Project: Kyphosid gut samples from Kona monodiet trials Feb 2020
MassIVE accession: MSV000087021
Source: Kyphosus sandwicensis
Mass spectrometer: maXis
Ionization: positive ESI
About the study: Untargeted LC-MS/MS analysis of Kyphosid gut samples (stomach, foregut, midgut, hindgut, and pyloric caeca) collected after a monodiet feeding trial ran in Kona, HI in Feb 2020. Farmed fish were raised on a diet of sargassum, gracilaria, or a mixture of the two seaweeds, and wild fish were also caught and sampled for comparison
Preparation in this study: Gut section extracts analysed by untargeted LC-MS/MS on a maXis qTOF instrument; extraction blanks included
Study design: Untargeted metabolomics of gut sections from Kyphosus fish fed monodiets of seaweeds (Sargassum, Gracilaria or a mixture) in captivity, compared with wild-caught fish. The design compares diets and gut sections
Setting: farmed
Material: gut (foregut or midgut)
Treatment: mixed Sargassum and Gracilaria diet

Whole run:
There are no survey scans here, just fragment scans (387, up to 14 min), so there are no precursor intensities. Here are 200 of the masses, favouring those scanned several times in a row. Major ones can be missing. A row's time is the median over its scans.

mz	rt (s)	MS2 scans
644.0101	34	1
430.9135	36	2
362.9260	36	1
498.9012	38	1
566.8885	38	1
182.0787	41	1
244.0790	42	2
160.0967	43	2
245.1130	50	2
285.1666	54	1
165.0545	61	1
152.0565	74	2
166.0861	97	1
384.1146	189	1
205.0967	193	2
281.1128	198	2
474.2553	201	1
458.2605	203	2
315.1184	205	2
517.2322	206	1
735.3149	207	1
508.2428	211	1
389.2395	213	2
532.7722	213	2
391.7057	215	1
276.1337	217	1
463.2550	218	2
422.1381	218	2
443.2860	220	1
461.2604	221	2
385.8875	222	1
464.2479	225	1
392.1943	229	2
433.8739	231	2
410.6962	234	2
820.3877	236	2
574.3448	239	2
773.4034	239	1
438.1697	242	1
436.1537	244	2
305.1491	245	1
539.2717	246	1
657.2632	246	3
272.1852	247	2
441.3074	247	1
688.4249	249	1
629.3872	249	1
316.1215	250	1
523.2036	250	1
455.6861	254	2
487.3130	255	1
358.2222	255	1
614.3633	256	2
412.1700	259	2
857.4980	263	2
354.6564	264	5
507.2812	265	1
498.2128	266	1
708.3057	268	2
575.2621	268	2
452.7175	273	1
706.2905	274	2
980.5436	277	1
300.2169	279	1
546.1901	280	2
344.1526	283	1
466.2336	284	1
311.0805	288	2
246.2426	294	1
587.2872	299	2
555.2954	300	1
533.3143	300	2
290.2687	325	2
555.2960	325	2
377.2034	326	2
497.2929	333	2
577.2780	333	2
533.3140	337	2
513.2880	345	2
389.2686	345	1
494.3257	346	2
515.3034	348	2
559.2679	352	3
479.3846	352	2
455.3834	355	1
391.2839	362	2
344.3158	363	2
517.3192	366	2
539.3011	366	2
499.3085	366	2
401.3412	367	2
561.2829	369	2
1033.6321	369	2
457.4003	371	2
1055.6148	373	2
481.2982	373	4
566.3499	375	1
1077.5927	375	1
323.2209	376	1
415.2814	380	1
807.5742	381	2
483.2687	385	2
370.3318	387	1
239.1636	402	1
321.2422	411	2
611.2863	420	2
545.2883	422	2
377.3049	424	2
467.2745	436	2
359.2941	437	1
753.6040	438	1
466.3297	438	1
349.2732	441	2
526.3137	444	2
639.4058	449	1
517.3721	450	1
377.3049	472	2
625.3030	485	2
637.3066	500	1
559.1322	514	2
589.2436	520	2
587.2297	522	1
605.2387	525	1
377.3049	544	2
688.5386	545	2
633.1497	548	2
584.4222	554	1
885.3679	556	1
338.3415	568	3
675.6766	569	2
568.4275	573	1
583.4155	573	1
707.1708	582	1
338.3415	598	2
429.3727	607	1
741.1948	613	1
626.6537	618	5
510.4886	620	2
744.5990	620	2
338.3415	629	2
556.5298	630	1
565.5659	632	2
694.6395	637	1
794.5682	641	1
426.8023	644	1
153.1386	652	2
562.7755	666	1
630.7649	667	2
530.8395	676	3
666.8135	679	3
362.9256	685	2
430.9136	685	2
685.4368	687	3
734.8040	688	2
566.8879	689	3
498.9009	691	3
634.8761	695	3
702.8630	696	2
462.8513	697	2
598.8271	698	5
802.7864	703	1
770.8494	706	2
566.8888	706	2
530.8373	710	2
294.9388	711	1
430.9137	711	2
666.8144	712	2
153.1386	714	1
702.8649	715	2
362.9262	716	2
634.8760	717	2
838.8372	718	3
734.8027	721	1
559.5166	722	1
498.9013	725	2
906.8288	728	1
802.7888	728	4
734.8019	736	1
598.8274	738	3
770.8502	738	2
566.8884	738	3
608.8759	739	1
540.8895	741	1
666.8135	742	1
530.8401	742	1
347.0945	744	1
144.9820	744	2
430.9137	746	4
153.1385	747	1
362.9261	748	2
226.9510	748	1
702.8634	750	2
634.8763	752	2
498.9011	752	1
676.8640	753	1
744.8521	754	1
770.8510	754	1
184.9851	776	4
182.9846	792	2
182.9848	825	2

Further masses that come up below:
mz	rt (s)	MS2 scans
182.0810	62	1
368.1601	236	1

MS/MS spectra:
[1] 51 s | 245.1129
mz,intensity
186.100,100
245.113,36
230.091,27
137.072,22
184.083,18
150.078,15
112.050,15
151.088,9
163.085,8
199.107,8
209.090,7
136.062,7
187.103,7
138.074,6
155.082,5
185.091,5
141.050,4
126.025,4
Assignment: Likely Palythine, COC1=C(NCC(=O)O)CC(O)(CO)CC1=N (C10H16N2O5, [M+H]+). (p = 0.81).
Fragment ions:
141.050 C2H9N2O5+ loss of C8H8
150.078 C8H10N2O+•
155.082 C7H11N2O2+ loss of C3H6O3
199.107 C9H15N2O3+ loss of CH2O2
230.091 C9H14N2O5+•
245.113 C10H17N2O5+ (precursor)
Ranked candidates for C10H16N2O5 [M+H]+:
Palythine, COC1=C(NCC(=O)O)CC(O)(CO)CC1=N 81%
none of these 19%

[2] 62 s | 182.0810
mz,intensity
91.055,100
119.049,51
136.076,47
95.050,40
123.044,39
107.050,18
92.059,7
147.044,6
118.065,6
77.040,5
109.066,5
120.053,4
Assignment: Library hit: Tyrosine; C9H11NO3; [M+H]+; NC(Cc1ccc(O)cc1)C(=O)O. Isomers are not excluded.
Fragment ions:
91.055 C7H7+ benzyl/tropylium
95.050 C6H7O+ (piece *c1ccc(O)cc1)
107.050 C7H7O+ hydroxybenzyl
109.066 C7H9O+ (piece *Cc1ccc(O)cc1)
118.065 C8H8N+ loss of CH2O2 + H2O
119.049 C8H7O+ loss of CH5NO2
123.044 C7H7O2+ loss of C2H5NO
136.076 C8H10NO+ tyrosine immonium
147.044 C9H7O2+ loss of H2O + NH3

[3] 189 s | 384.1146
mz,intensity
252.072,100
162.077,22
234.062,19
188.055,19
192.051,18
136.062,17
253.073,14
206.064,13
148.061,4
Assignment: [M+H]+ of S-N6-succinyladenosine (C14H17N5O8); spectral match. O=C(O)CC(Nc1ncnc2c1ncn2C1OC(CO)C(O)C1O)C(=O)O Regioisomers cannot be ruled out by MS2.
Fragment ions:
136.062 C5H6N5+ protonated adenine
148.061 C5H10NO4+
188.055 C7H10NO5+ loss of C7H8N4O3
192.051 C7H6N5O2+ loss of C7H12O6
234.062 C9H8N5O3+ loss of C5H10O5
252.072 C8H14NO8+ loss of C6H4N4

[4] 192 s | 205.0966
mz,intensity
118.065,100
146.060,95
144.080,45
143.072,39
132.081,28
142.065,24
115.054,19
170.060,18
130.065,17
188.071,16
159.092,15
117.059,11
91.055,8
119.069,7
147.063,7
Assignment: Putatively Tryptophan (C11H12N2O2, [M+H]+): NC(Cc1c[nH]c2ccccc12)C(=O)O Regioisomers cannot be ruled out by MS2.
Fragment ions:
91.055 C7H7+ loss of C4H6N2O2
115.054 C9H7+ loss of C2H6N2O2
118.065 C8H8N+ (piece *c1c[nH]c2ccccc12)
130.065 C9H8N+ indolylmethyl (quinolinium)
132.081 C9H10N+ (piece *Cc1c[nH]c2ccccc12)
142.065 C10H8N+ loss of CH5NO2
143.072 C10H9N+•
144.080 C10H10N+ loss of CH3NO2
146.060 C9H8NO+ loss of C2H5NO
159.092 C10H11N2+ tryptophan immonium
170.060 C11H8NO+ loss of H2O + NH3
188.071 C11H10NO2+ loss of NH3

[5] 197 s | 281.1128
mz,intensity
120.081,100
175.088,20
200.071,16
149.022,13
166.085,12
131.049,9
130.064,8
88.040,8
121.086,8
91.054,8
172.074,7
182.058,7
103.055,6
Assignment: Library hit: Asp-Phe; C13H16N2O5; [M+H]+; NC(CC(=O)O)C(O)=NC(Cc1ccccc1)C(=O)O.
Fragment ions:
88.040 C3H6NO2+ loss of C10H11NO3
91.054 C7H7+ benzyl/tropylium
103.055 C8H7+ loss of C5H10N2O5
120.081 C8H10N+ phenylalanine immonium
131.049 C9H7O+ loss of C4H10N2O4
200.071 C12H10NO2+

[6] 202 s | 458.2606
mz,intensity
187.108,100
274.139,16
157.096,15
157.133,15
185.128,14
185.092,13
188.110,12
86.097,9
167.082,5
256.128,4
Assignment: Tentatively CC(C)CC(NC(=O)C(C)NC(=O)C1CCCN1C(=O)C(N)CO)C(=O)NC(C)C(=O)O or a related isomer (C20H35N5O7, [M+H]+). (p = 0.52).
Fragment ions:
86.097 C5H12N+
157.133 C8H17N2O+
167.082 C8H11N2O2+
185.092 C8H13N2O3+
185.128 C9H17N2O2+
187.108 C8H15N2O3+
256.128 C11H18N3O4+
274.139 C11H20N3O5+ loss of C9H16N2O2

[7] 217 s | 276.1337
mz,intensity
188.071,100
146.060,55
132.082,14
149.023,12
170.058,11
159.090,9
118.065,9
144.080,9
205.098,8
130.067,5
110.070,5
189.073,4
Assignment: [M+H]+ of C14H17N3O3; probably Alanyl-tryptophan, CC(N)C(=O)NC(Cc1c[nH]c2ccccc12)C(=O)O or a near isomer. (p = 0.71).
Fragment ions:
118.065 C8H8N+ loss of C6H10N2O3
132.082 C9H10N+ loss of C5H8N2O3
144.080 C10H10N+ loss of C4H8N2O3
146.060 C9H8NO+ loss of C5H10N2O2
149.023 C8H5O3+ loss of C6H13N3
188.071 C11H10NO2+ loss of C3H8N2O
205.098 C11H13N2O2+ loss of C3H5NO

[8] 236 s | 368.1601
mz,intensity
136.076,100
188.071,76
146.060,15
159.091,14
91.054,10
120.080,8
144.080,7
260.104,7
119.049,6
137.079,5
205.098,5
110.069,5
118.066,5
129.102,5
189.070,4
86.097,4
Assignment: [M+H]+ of C20H21N3O4; probably YW dipeptide, NC(Cc1ccc(O)cc1)C(=O)NC(Cc1c[nH]c2ccccc12)C(=O)O or a near isomer. (p = 0.73). Likely class: Carboxylic acids and derivatives.
Fragment ions:
86.097 C5H12N+
91.054 C7H7+
119.049 C8H7O+
120.080 C8H10N+
129.102 C6H13N2O+
136.076 C8H10NO+
144.080 C10H10N+
146.060 C9H8NO+
159.091 C10H11N2+
188.071 C11H10NO2+ loss of C9H12N2O2
189.070 C15H9+ loss of C5H13N3O4
205.098 C11H13N2O2+ loss of C9H9NO2
260.104 C13H14N3O3+ loss of C7H8O

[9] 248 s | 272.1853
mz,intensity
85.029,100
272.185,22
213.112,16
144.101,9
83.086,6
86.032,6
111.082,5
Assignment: Level 3: CAR 7:1 | C14H25NO4 | [M+H]+. Double-bond position and branching are not determined.
Fragment ions:
83.086 C6H11+ loss of C8H15NO4
85.029 C4H5O2+ loss of C10H21NO2
144.101 C7H14NO2+ loss of C7H12O2
213.112 C11H17O4+ loss of C3H9N
272.185 C14H26NO4+ (precursor)

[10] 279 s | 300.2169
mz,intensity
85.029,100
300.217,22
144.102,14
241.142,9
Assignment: CAR 9:1, C16H29NO4, [M+H]+; acylcarnitine by its class-specific fragments. The chain is known only by its carbons and double bonds.
Fragment ions:
85.029 C4H5O2+
144.102 C7H14NO2+ loss of C9H16O2
300.217 C16H30NO4+ (precursor)

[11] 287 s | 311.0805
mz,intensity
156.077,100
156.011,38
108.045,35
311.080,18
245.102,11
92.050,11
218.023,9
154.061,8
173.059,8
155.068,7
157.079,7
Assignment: Likely Sulfadimethoxine, COc1cc(NS(=O)(=O)c2ccc(N)cc2)nc(OC)n1 (C12H14N4O4S, [M+H]+). (p = 0.79).
Fragment ions:
92.050 C6H6N+ (piece *c1ccc(N)cc1)
108.045 C6H6NO+
154.061 C6H8N3O2+ (piece *Nc1cc(OC)nc(OC)n1)
156.011 C6H6NO2S+ (piece *S(=O)(=O)c1ccc(N)cc1)
156.077 C6H10N3O2+ (piece *Nc1cc(OC)nc(OC)n1)
218.023 C6H8N3O4S+ (piece *S(=O)(=O)Nc1cc(OC)nc(OC)n1)
245.102 C12H13N4O2+ loss of H2O2S
311.080 C12H15N4O4S+ (precursor)
Ranked candidates for C12H14N4O4S [M+H]+:
Sulfadimethoxine, COc1cc(NS(=O)(=O)c2ccc(N)cc2)nc(OC)n1 79%
sulphamoprine, COc1cc(OC)nc(NS(=O)(=O)c2ccc(N)cc2)n1 9%
Sulfadoxine, COc1ncnc(NS(=O)(=O)c2ccc(N)cc2)c1OC 5%
none of these 7%

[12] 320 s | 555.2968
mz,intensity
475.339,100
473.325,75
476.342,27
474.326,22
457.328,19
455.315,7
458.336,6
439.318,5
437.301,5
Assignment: [M+Na]+ of C27H48O8S; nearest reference CC(CCCC(C)(O)COS(=O)(=O)O)C1CCC2C3C(O)CC4CC(O)CCC4(C)C3CC(O)C12C, or a close isomer.
Fragment ions:
457.328 C27H46NaO4+ loss of H2O4S
473.325 C27H46NaO5+ loss of H2O3S
475.339 C27H48NaO5+ loss of SO3

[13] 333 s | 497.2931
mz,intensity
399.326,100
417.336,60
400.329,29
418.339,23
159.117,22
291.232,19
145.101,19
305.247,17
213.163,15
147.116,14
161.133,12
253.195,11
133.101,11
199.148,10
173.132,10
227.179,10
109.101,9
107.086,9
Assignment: Putatively CARP toxin (C27H48O8S, [M+H-2H2O]+): CC(CCCC(CO)COS(=O)(=O)O)C1CCC2C3C(O)CC4CC(O)CCC4(C)C3CC(O)C12C No standard was run, so an isomer is possible.
Fragment ions:
107.086 C8H11+
109.101 C8H13+
133.101 C10H13+
145.101 C11H13+
147.116 C11H15+
159.117 C12H15+
161.133 C12H17+
173.132 C13H17+
199.148 C15H19+
227.179 C17H23+
253.195 C19H25+
291.232 C19H31O2+
305.247 C20H33O2+ loss of C7H12O4S
399.326 C27H43O2+ loss of H2O4S
417.336 C27H45O3+ loss of SO3

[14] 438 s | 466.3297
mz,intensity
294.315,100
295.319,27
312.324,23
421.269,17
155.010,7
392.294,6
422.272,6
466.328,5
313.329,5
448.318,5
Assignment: A weak lead: LPE O-18:1, C23H48NO6P, [M+H]+. This ion alone may not settle the call. (p = 0.59).
Fragment ions:
155.010 C3H8O5P+
294.315 C20H40N+ loss of C3H9O6P
448.318 C23H47NO5P+ loss of H2O
466.328 C23H49NO6P+ (precursor)

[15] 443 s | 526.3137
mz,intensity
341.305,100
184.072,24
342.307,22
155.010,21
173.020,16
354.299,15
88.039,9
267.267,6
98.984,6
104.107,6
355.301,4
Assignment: A weak lead: LPS 18:0, C24H48NO9P, [M+H]+. (p = 0.57).
Fragment ions:
88.039 C3H6NO2+
98.984 H4O4P+
104.107 C5H14NO+
155.010 C3H8O5P+
173.020 C3H10O6P+
184.072 C5H15NO4P+
341.305 C21H41O3+ loss of C3H8NO6P
354.299 C21H40NO3+ loss of C3H9O6P

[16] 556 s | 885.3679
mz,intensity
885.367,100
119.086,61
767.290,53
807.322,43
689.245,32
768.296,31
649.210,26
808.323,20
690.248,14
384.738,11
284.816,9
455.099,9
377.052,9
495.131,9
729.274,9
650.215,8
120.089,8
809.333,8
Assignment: Tentatively CC(C)(c1ccccc1)c1ccc(OP2(=O)OCC3(CO2)COP(=O)(Oc2ccc(C(C)(C)c4ccccc4)cc2C(C)(C)c2ccccc2)OC3)c(C(C)(C)c2ccccc2)c1 (C53H58O8P2, [M+H]+). (p = 0.55).
Fragment ions:
119.086 C9H11+
649.210 C35H39O8P2+
729.274 C41H47O8P2+ loss of C12H12
768.296 C44H50O8P2+•
807.322 C47H53O8P2+ loss of C6H6
885.367 C53H59O8P2+ (precursor)
Ranked candidates for C53H58O8P2 [M+H]+:
CC(C)(c1ccccc1)c1ccc(OP2(=O)OCC3(CO2)COP(=O)(Oc2ccc(C(C)(C)c4ccccc4)cc2C(C)(C)c2ccccc2)OC3)c(C(C)(C)c2ccccc2)c1 55%
none of these 45%

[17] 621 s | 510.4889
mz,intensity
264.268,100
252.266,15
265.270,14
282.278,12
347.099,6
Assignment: Fragments are those of a ceramide. Mass fits Cer 18:1;O2/14:0, C32H63NO3, as [M+H]+.
Fragment ions:
264.268 C18H34N+

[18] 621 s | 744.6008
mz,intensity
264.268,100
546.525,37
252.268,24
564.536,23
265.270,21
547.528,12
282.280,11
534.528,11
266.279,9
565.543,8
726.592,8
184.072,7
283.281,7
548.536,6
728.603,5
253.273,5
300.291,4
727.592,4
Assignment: A weak lead: HexCer 36:1;O3, C42H81NO9, [M+H]+. (p = 0.60).
Fragment ions:
252.268 C17H34N+
264.268 C18H34N+
282.280 C18H36NO+
546.525 C36H68NO2+ loss of C6H14O7
564.536 C36H70NO3+ loss of C6H12O6

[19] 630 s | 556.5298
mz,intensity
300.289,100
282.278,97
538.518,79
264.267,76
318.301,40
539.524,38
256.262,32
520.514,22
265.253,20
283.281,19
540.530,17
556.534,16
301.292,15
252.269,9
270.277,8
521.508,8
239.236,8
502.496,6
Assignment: Likely the lipid Cer 34:0;O3 (C34H69NO4, [M+H]+). (p = 0.80).
Fragment ions:
239.236 C16H31O+
252.269 C17H34N+
265.253 C18H33O+
282.278 C18H36NO+
300.289 C18H38NO2+
318.301 C18H40NO3+
538.518 C34H68NO3+ loss of H2O
556.534 C34H70NO4+ (precursor)

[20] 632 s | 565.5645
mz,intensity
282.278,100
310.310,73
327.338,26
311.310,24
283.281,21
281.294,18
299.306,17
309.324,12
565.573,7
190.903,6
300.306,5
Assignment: [M+H]+ of C36H72N2O2; probably N-[2-(hexadecanoylamino)ethyl]octadecanamide, CCCCCCCCCCCCCCCCCC(=O)NCCNC(=O)CCCCCCCCCCCCCCC or a near isomer. (p = 0.73). Likely class: Fatty Acyls.
Fragment ions:
281.294 C18H37N2+
282.278 C18H36NO+
299.306 C18H39N2O+
310.310 C20H40NO+
565.573 C36H73N2O2+ (precursor)

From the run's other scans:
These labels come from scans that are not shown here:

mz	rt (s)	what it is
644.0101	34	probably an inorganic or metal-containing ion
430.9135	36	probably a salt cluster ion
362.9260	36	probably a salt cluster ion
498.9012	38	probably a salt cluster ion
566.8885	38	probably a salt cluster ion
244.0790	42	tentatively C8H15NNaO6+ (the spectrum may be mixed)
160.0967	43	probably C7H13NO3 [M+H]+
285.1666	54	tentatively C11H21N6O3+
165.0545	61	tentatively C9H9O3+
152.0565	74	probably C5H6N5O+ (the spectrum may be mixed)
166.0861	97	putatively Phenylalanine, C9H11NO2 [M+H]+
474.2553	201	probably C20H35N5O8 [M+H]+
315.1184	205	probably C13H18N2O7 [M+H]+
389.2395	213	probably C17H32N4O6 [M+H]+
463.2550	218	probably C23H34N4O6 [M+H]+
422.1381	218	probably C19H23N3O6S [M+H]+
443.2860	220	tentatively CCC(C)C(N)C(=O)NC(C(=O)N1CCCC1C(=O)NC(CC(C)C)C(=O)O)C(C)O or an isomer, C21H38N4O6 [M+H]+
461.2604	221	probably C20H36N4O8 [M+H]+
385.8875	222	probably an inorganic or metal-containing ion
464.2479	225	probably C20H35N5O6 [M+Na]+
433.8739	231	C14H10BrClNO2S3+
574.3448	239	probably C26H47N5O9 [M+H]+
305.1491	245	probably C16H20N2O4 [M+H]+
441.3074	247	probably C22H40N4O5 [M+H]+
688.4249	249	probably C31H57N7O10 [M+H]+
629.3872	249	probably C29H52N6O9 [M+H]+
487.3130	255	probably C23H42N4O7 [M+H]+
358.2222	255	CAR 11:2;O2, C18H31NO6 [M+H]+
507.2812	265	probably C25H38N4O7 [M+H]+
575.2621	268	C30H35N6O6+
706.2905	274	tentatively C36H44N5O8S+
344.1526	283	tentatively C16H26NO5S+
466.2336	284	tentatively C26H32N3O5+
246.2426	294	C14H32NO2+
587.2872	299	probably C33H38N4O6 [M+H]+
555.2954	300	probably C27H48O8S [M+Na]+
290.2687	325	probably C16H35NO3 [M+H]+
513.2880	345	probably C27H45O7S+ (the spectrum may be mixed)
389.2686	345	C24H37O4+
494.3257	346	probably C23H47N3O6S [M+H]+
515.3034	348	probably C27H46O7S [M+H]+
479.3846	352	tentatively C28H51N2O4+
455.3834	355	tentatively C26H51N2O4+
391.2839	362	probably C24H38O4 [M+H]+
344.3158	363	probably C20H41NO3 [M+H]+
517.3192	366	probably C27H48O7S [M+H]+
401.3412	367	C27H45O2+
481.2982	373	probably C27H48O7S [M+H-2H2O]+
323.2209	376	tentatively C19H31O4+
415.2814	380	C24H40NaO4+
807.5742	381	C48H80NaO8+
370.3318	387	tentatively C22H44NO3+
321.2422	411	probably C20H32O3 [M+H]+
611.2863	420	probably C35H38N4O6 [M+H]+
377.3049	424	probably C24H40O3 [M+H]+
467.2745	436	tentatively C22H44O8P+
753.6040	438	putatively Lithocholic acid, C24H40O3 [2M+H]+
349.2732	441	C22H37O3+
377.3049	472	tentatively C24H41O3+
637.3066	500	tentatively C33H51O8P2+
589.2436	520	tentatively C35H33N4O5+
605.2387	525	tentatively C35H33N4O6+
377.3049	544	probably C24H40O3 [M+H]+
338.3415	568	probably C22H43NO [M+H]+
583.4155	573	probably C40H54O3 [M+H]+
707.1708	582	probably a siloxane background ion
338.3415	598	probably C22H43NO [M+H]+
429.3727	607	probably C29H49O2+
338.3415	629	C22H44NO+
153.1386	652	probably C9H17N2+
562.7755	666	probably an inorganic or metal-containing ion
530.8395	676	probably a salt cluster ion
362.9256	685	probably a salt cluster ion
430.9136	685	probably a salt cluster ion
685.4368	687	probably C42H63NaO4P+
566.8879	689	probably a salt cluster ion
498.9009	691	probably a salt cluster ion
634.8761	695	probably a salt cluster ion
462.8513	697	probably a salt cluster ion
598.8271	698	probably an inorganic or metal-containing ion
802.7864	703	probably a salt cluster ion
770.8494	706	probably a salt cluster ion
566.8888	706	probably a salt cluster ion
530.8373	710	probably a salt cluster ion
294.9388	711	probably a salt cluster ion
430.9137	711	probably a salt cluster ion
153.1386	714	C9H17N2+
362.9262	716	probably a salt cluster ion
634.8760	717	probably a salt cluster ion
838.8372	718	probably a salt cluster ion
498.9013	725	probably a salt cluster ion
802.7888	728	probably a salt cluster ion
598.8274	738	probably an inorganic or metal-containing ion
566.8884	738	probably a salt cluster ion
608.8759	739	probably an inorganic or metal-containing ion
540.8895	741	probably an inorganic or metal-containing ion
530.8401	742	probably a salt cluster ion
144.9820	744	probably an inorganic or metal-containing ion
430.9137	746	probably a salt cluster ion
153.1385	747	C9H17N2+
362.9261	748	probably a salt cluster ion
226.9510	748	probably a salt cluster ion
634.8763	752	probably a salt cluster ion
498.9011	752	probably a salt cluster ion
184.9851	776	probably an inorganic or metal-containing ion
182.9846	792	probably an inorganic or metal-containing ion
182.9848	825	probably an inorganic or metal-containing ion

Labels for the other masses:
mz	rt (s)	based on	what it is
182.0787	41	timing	probably [M+Na]+ of the molecule that gives 160.0967 (C7H13NO3)
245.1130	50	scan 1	likely Palythine, C10H16N2O5 [M+H]+
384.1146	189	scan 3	putatively S-N6-succinyladenosine, C14H17N5O8 [M+H]+
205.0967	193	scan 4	putatively Tryptophan, C11H12N2O2 [M+H]+
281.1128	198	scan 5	putatively Asp-Phe, C13H16N2O5 [M+H]+
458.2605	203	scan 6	tentatively CC(C)CC(NC(=O)C(C)NC(=O)C1CCCN1C(=O)C(N)CO)C(=O)NC(C)C(=O)O or an isomer, C20H35N5O7 [M+H]+
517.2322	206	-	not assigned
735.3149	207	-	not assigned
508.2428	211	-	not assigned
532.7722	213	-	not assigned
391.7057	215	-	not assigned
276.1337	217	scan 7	likely Alanyl-tryptophan or an isomer, C14H17N3O3 [M+H]+
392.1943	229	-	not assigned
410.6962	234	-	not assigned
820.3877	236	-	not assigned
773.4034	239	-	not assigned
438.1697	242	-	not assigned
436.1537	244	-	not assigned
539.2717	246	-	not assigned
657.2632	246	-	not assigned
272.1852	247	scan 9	CAR 7:1, C14H25NO4 [M+H]+
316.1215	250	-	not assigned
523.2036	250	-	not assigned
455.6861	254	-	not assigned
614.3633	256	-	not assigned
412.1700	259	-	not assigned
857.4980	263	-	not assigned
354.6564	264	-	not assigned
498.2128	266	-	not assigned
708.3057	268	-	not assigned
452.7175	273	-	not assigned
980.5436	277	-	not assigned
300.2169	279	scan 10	CAR 9:1, C16H29NO4 [M+H]+
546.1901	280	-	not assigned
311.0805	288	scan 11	likely Sulfadimethoxine, C12H14N4O4S [M+H]+, often an added standard
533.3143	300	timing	probably [M+H]+ of the molecule that gives 555.2954 (C27H48O8S)
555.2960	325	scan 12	tentatively CC(CCCC(C)(O)COS(=O)(=O)O)C1CCC2C3C(O)CC4CC(O)CCC4(C)C3CC(O)C12C or an isomer, C27H48O8S [M+Na]+
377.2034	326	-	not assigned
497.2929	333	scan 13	putatively CARP toxin, C27H48O8S [M+H-2H2O]+
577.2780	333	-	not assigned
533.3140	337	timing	probably [M+H]+ of the molecule that gives 497.2929 (putatively CARP toxin)
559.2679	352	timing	probably [M+2Na-H]+ of the molecule that gives 515.3034 (C27H46O7S)
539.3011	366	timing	probably [M+Na]+ of the molecule that gives 517.3192 (C27H48O7S)
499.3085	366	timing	probably [M+H-H2O]+ of the molecule that gives 517.3192 (C27H48O7S)
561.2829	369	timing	probably [M+2Na-H]+ of the molecule that gives 517.3192 (C27H48O7S)
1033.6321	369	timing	probably [2M+H]+ of the molecule that gives 517.3192 (C27H48O7S)
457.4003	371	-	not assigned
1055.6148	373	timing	probably [2M+Na]+ of the molecule that gives 481.2982 (C27H48O7S)
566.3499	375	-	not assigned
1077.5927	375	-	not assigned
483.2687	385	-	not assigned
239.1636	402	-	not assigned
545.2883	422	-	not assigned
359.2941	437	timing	probably [M+H-H2O]+ of the molecule that gives 753.6040 (putatively Lithocholic acid)
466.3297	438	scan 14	tentatively LPE O-18:1, C23H48NO6P [M+H]+
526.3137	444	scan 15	tentatively LPS 18:0, C24H48NO9P [M+H]+
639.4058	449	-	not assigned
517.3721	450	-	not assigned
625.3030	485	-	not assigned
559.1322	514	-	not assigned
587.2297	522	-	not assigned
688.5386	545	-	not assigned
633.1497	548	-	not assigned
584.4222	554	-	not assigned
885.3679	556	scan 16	tentatively CC(C)(c1ccccc1)c1ccc(OP2(=O)OCC3(CO2)COP(=O)(Oc2ccc(C(C)(C)c4ccccc4)cc2C(C)(C)c2ccccc2)OC3)c(C(C)(C)c2ccccc2)c1, C53H58O8P2 [M+H]+, usually a lab contaminant
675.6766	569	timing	probably [2M+H]+ of the molecule that gives 338.3415 (C22H43NO)
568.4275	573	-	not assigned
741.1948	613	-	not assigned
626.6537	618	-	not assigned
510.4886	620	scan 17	Cer 18:1;O2/14:0, C32H63NO3 [M+H]+
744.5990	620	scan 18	tentatively HexCer 36:1;O3, C42H81NO9 [M+H]+
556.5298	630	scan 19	likely Cer 34:0;O3, C34H69NO4 [M+H]+
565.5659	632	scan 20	likely N-[2-(hexadecanoylamino)ethyl]octadecanamide or an isomer, C36H72N2O2 [M+H]+, usually a lab contaminant
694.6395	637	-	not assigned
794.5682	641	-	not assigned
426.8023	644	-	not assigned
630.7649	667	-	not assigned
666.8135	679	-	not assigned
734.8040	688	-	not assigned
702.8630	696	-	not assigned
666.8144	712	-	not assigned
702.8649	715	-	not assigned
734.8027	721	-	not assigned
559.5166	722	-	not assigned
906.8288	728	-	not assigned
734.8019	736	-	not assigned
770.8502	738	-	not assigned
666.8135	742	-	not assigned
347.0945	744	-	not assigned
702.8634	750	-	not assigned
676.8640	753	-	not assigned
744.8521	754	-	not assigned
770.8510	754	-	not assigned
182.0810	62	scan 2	putatively Tyrosine, C9H11NO3 [M+H]+
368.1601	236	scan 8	likely YW dipeptide or an isomer, C20H21N3O4 [M+H]+

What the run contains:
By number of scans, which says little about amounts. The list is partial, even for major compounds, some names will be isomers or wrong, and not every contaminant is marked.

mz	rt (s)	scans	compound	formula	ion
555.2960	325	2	tentatively CC(CCCC(C)(O)COS(=O)(=O)O)C1CCC2C3C(O)CC4CC(O)CCC4(C)C3CC(O)C12C or an isomer	C27H48O8S	[M+Na]+
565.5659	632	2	likely N-[2-(hexadecanoylamino)ethyl]octadecanamide or an isomer, usually a lab contaminant	C36H72N2O2	[M+H]+
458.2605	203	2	tentatively CC(C)CC(NC(=O)C(C)NC(=O)C1CCCN1C(=O)C(N)CO)C(=O)NC(C)C(=O)O or an isomer	C20H35N5O7	[M+H]+
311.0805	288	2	likely Sulfadimethoxine, often an added standard	C12H14N4O4S	[M+H]+
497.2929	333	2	putatively CARP toxin	C27H48O8S	[M+H-2H2O]+
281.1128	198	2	putatively Asp-Phe	C13H16N2O5	[M+H]+
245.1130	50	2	likely Palythine	C10H16N2O5	[M+H]+
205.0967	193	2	putatively Tryptophan	C11H12N2O2	[M+H]+
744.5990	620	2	tentatively HexCer 36:1;O3	C42H81NO9	[M+H]+
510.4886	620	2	Cer 18:1;O2/14:0	C32H63NO3	[M+H]+
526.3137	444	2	tentatively LPS 18:0	C24H48NO9P	[M+H]+
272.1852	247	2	CAR 7:1	C14H25NO4	[M+H]+
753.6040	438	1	putatively Lithocholic acid	C24H40O3	[2M+H]+
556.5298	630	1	likely Cer 34:0;O3	C34H69NO4	[M+H]+
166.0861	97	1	putatively Phenylalanine	C9H11NO2	[M+H]+
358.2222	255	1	CAR 11:2;O2	C18H31NO6	[M+H]+
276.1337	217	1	likely Alanyl-tryptophan or an isomer	C14H17N3O3	[M+H]+
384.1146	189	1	putatively S-N6-succinyladenosine	C14H17N5O8	[M+H]+
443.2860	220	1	tentatively CCC(C)C(N)C(=O)NC(C(=O)N1CCCC1C(=O)NC(CC(C)C)C(=O)O)C(C)O or an isomer	C21H38N4O6	[M+H]+
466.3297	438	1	tentatively LPE O-18:1	C23H48NO6P	[M+H]+
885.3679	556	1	tentatively CC(C)(c1ccccc1)c1ccc(OP2(=O)OCC3(CO2)COP(=O)(Oc2ccc(C(C)(C)c4ccccc4)cc2C(C)(C)c2ccccc2)OC3)c(C(C)(C)c2ccccc2)c1, usually a lab contaminant	C53H58O8P2	[M+H]+
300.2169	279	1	CAR 9:1	C16H29NO4	[M+H]+
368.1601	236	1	likely YW dipeptide or an isomer	C20H21N3O4	[M+H]+
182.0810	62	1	putatively Tyrosine	C9H11NO3	[M+H]+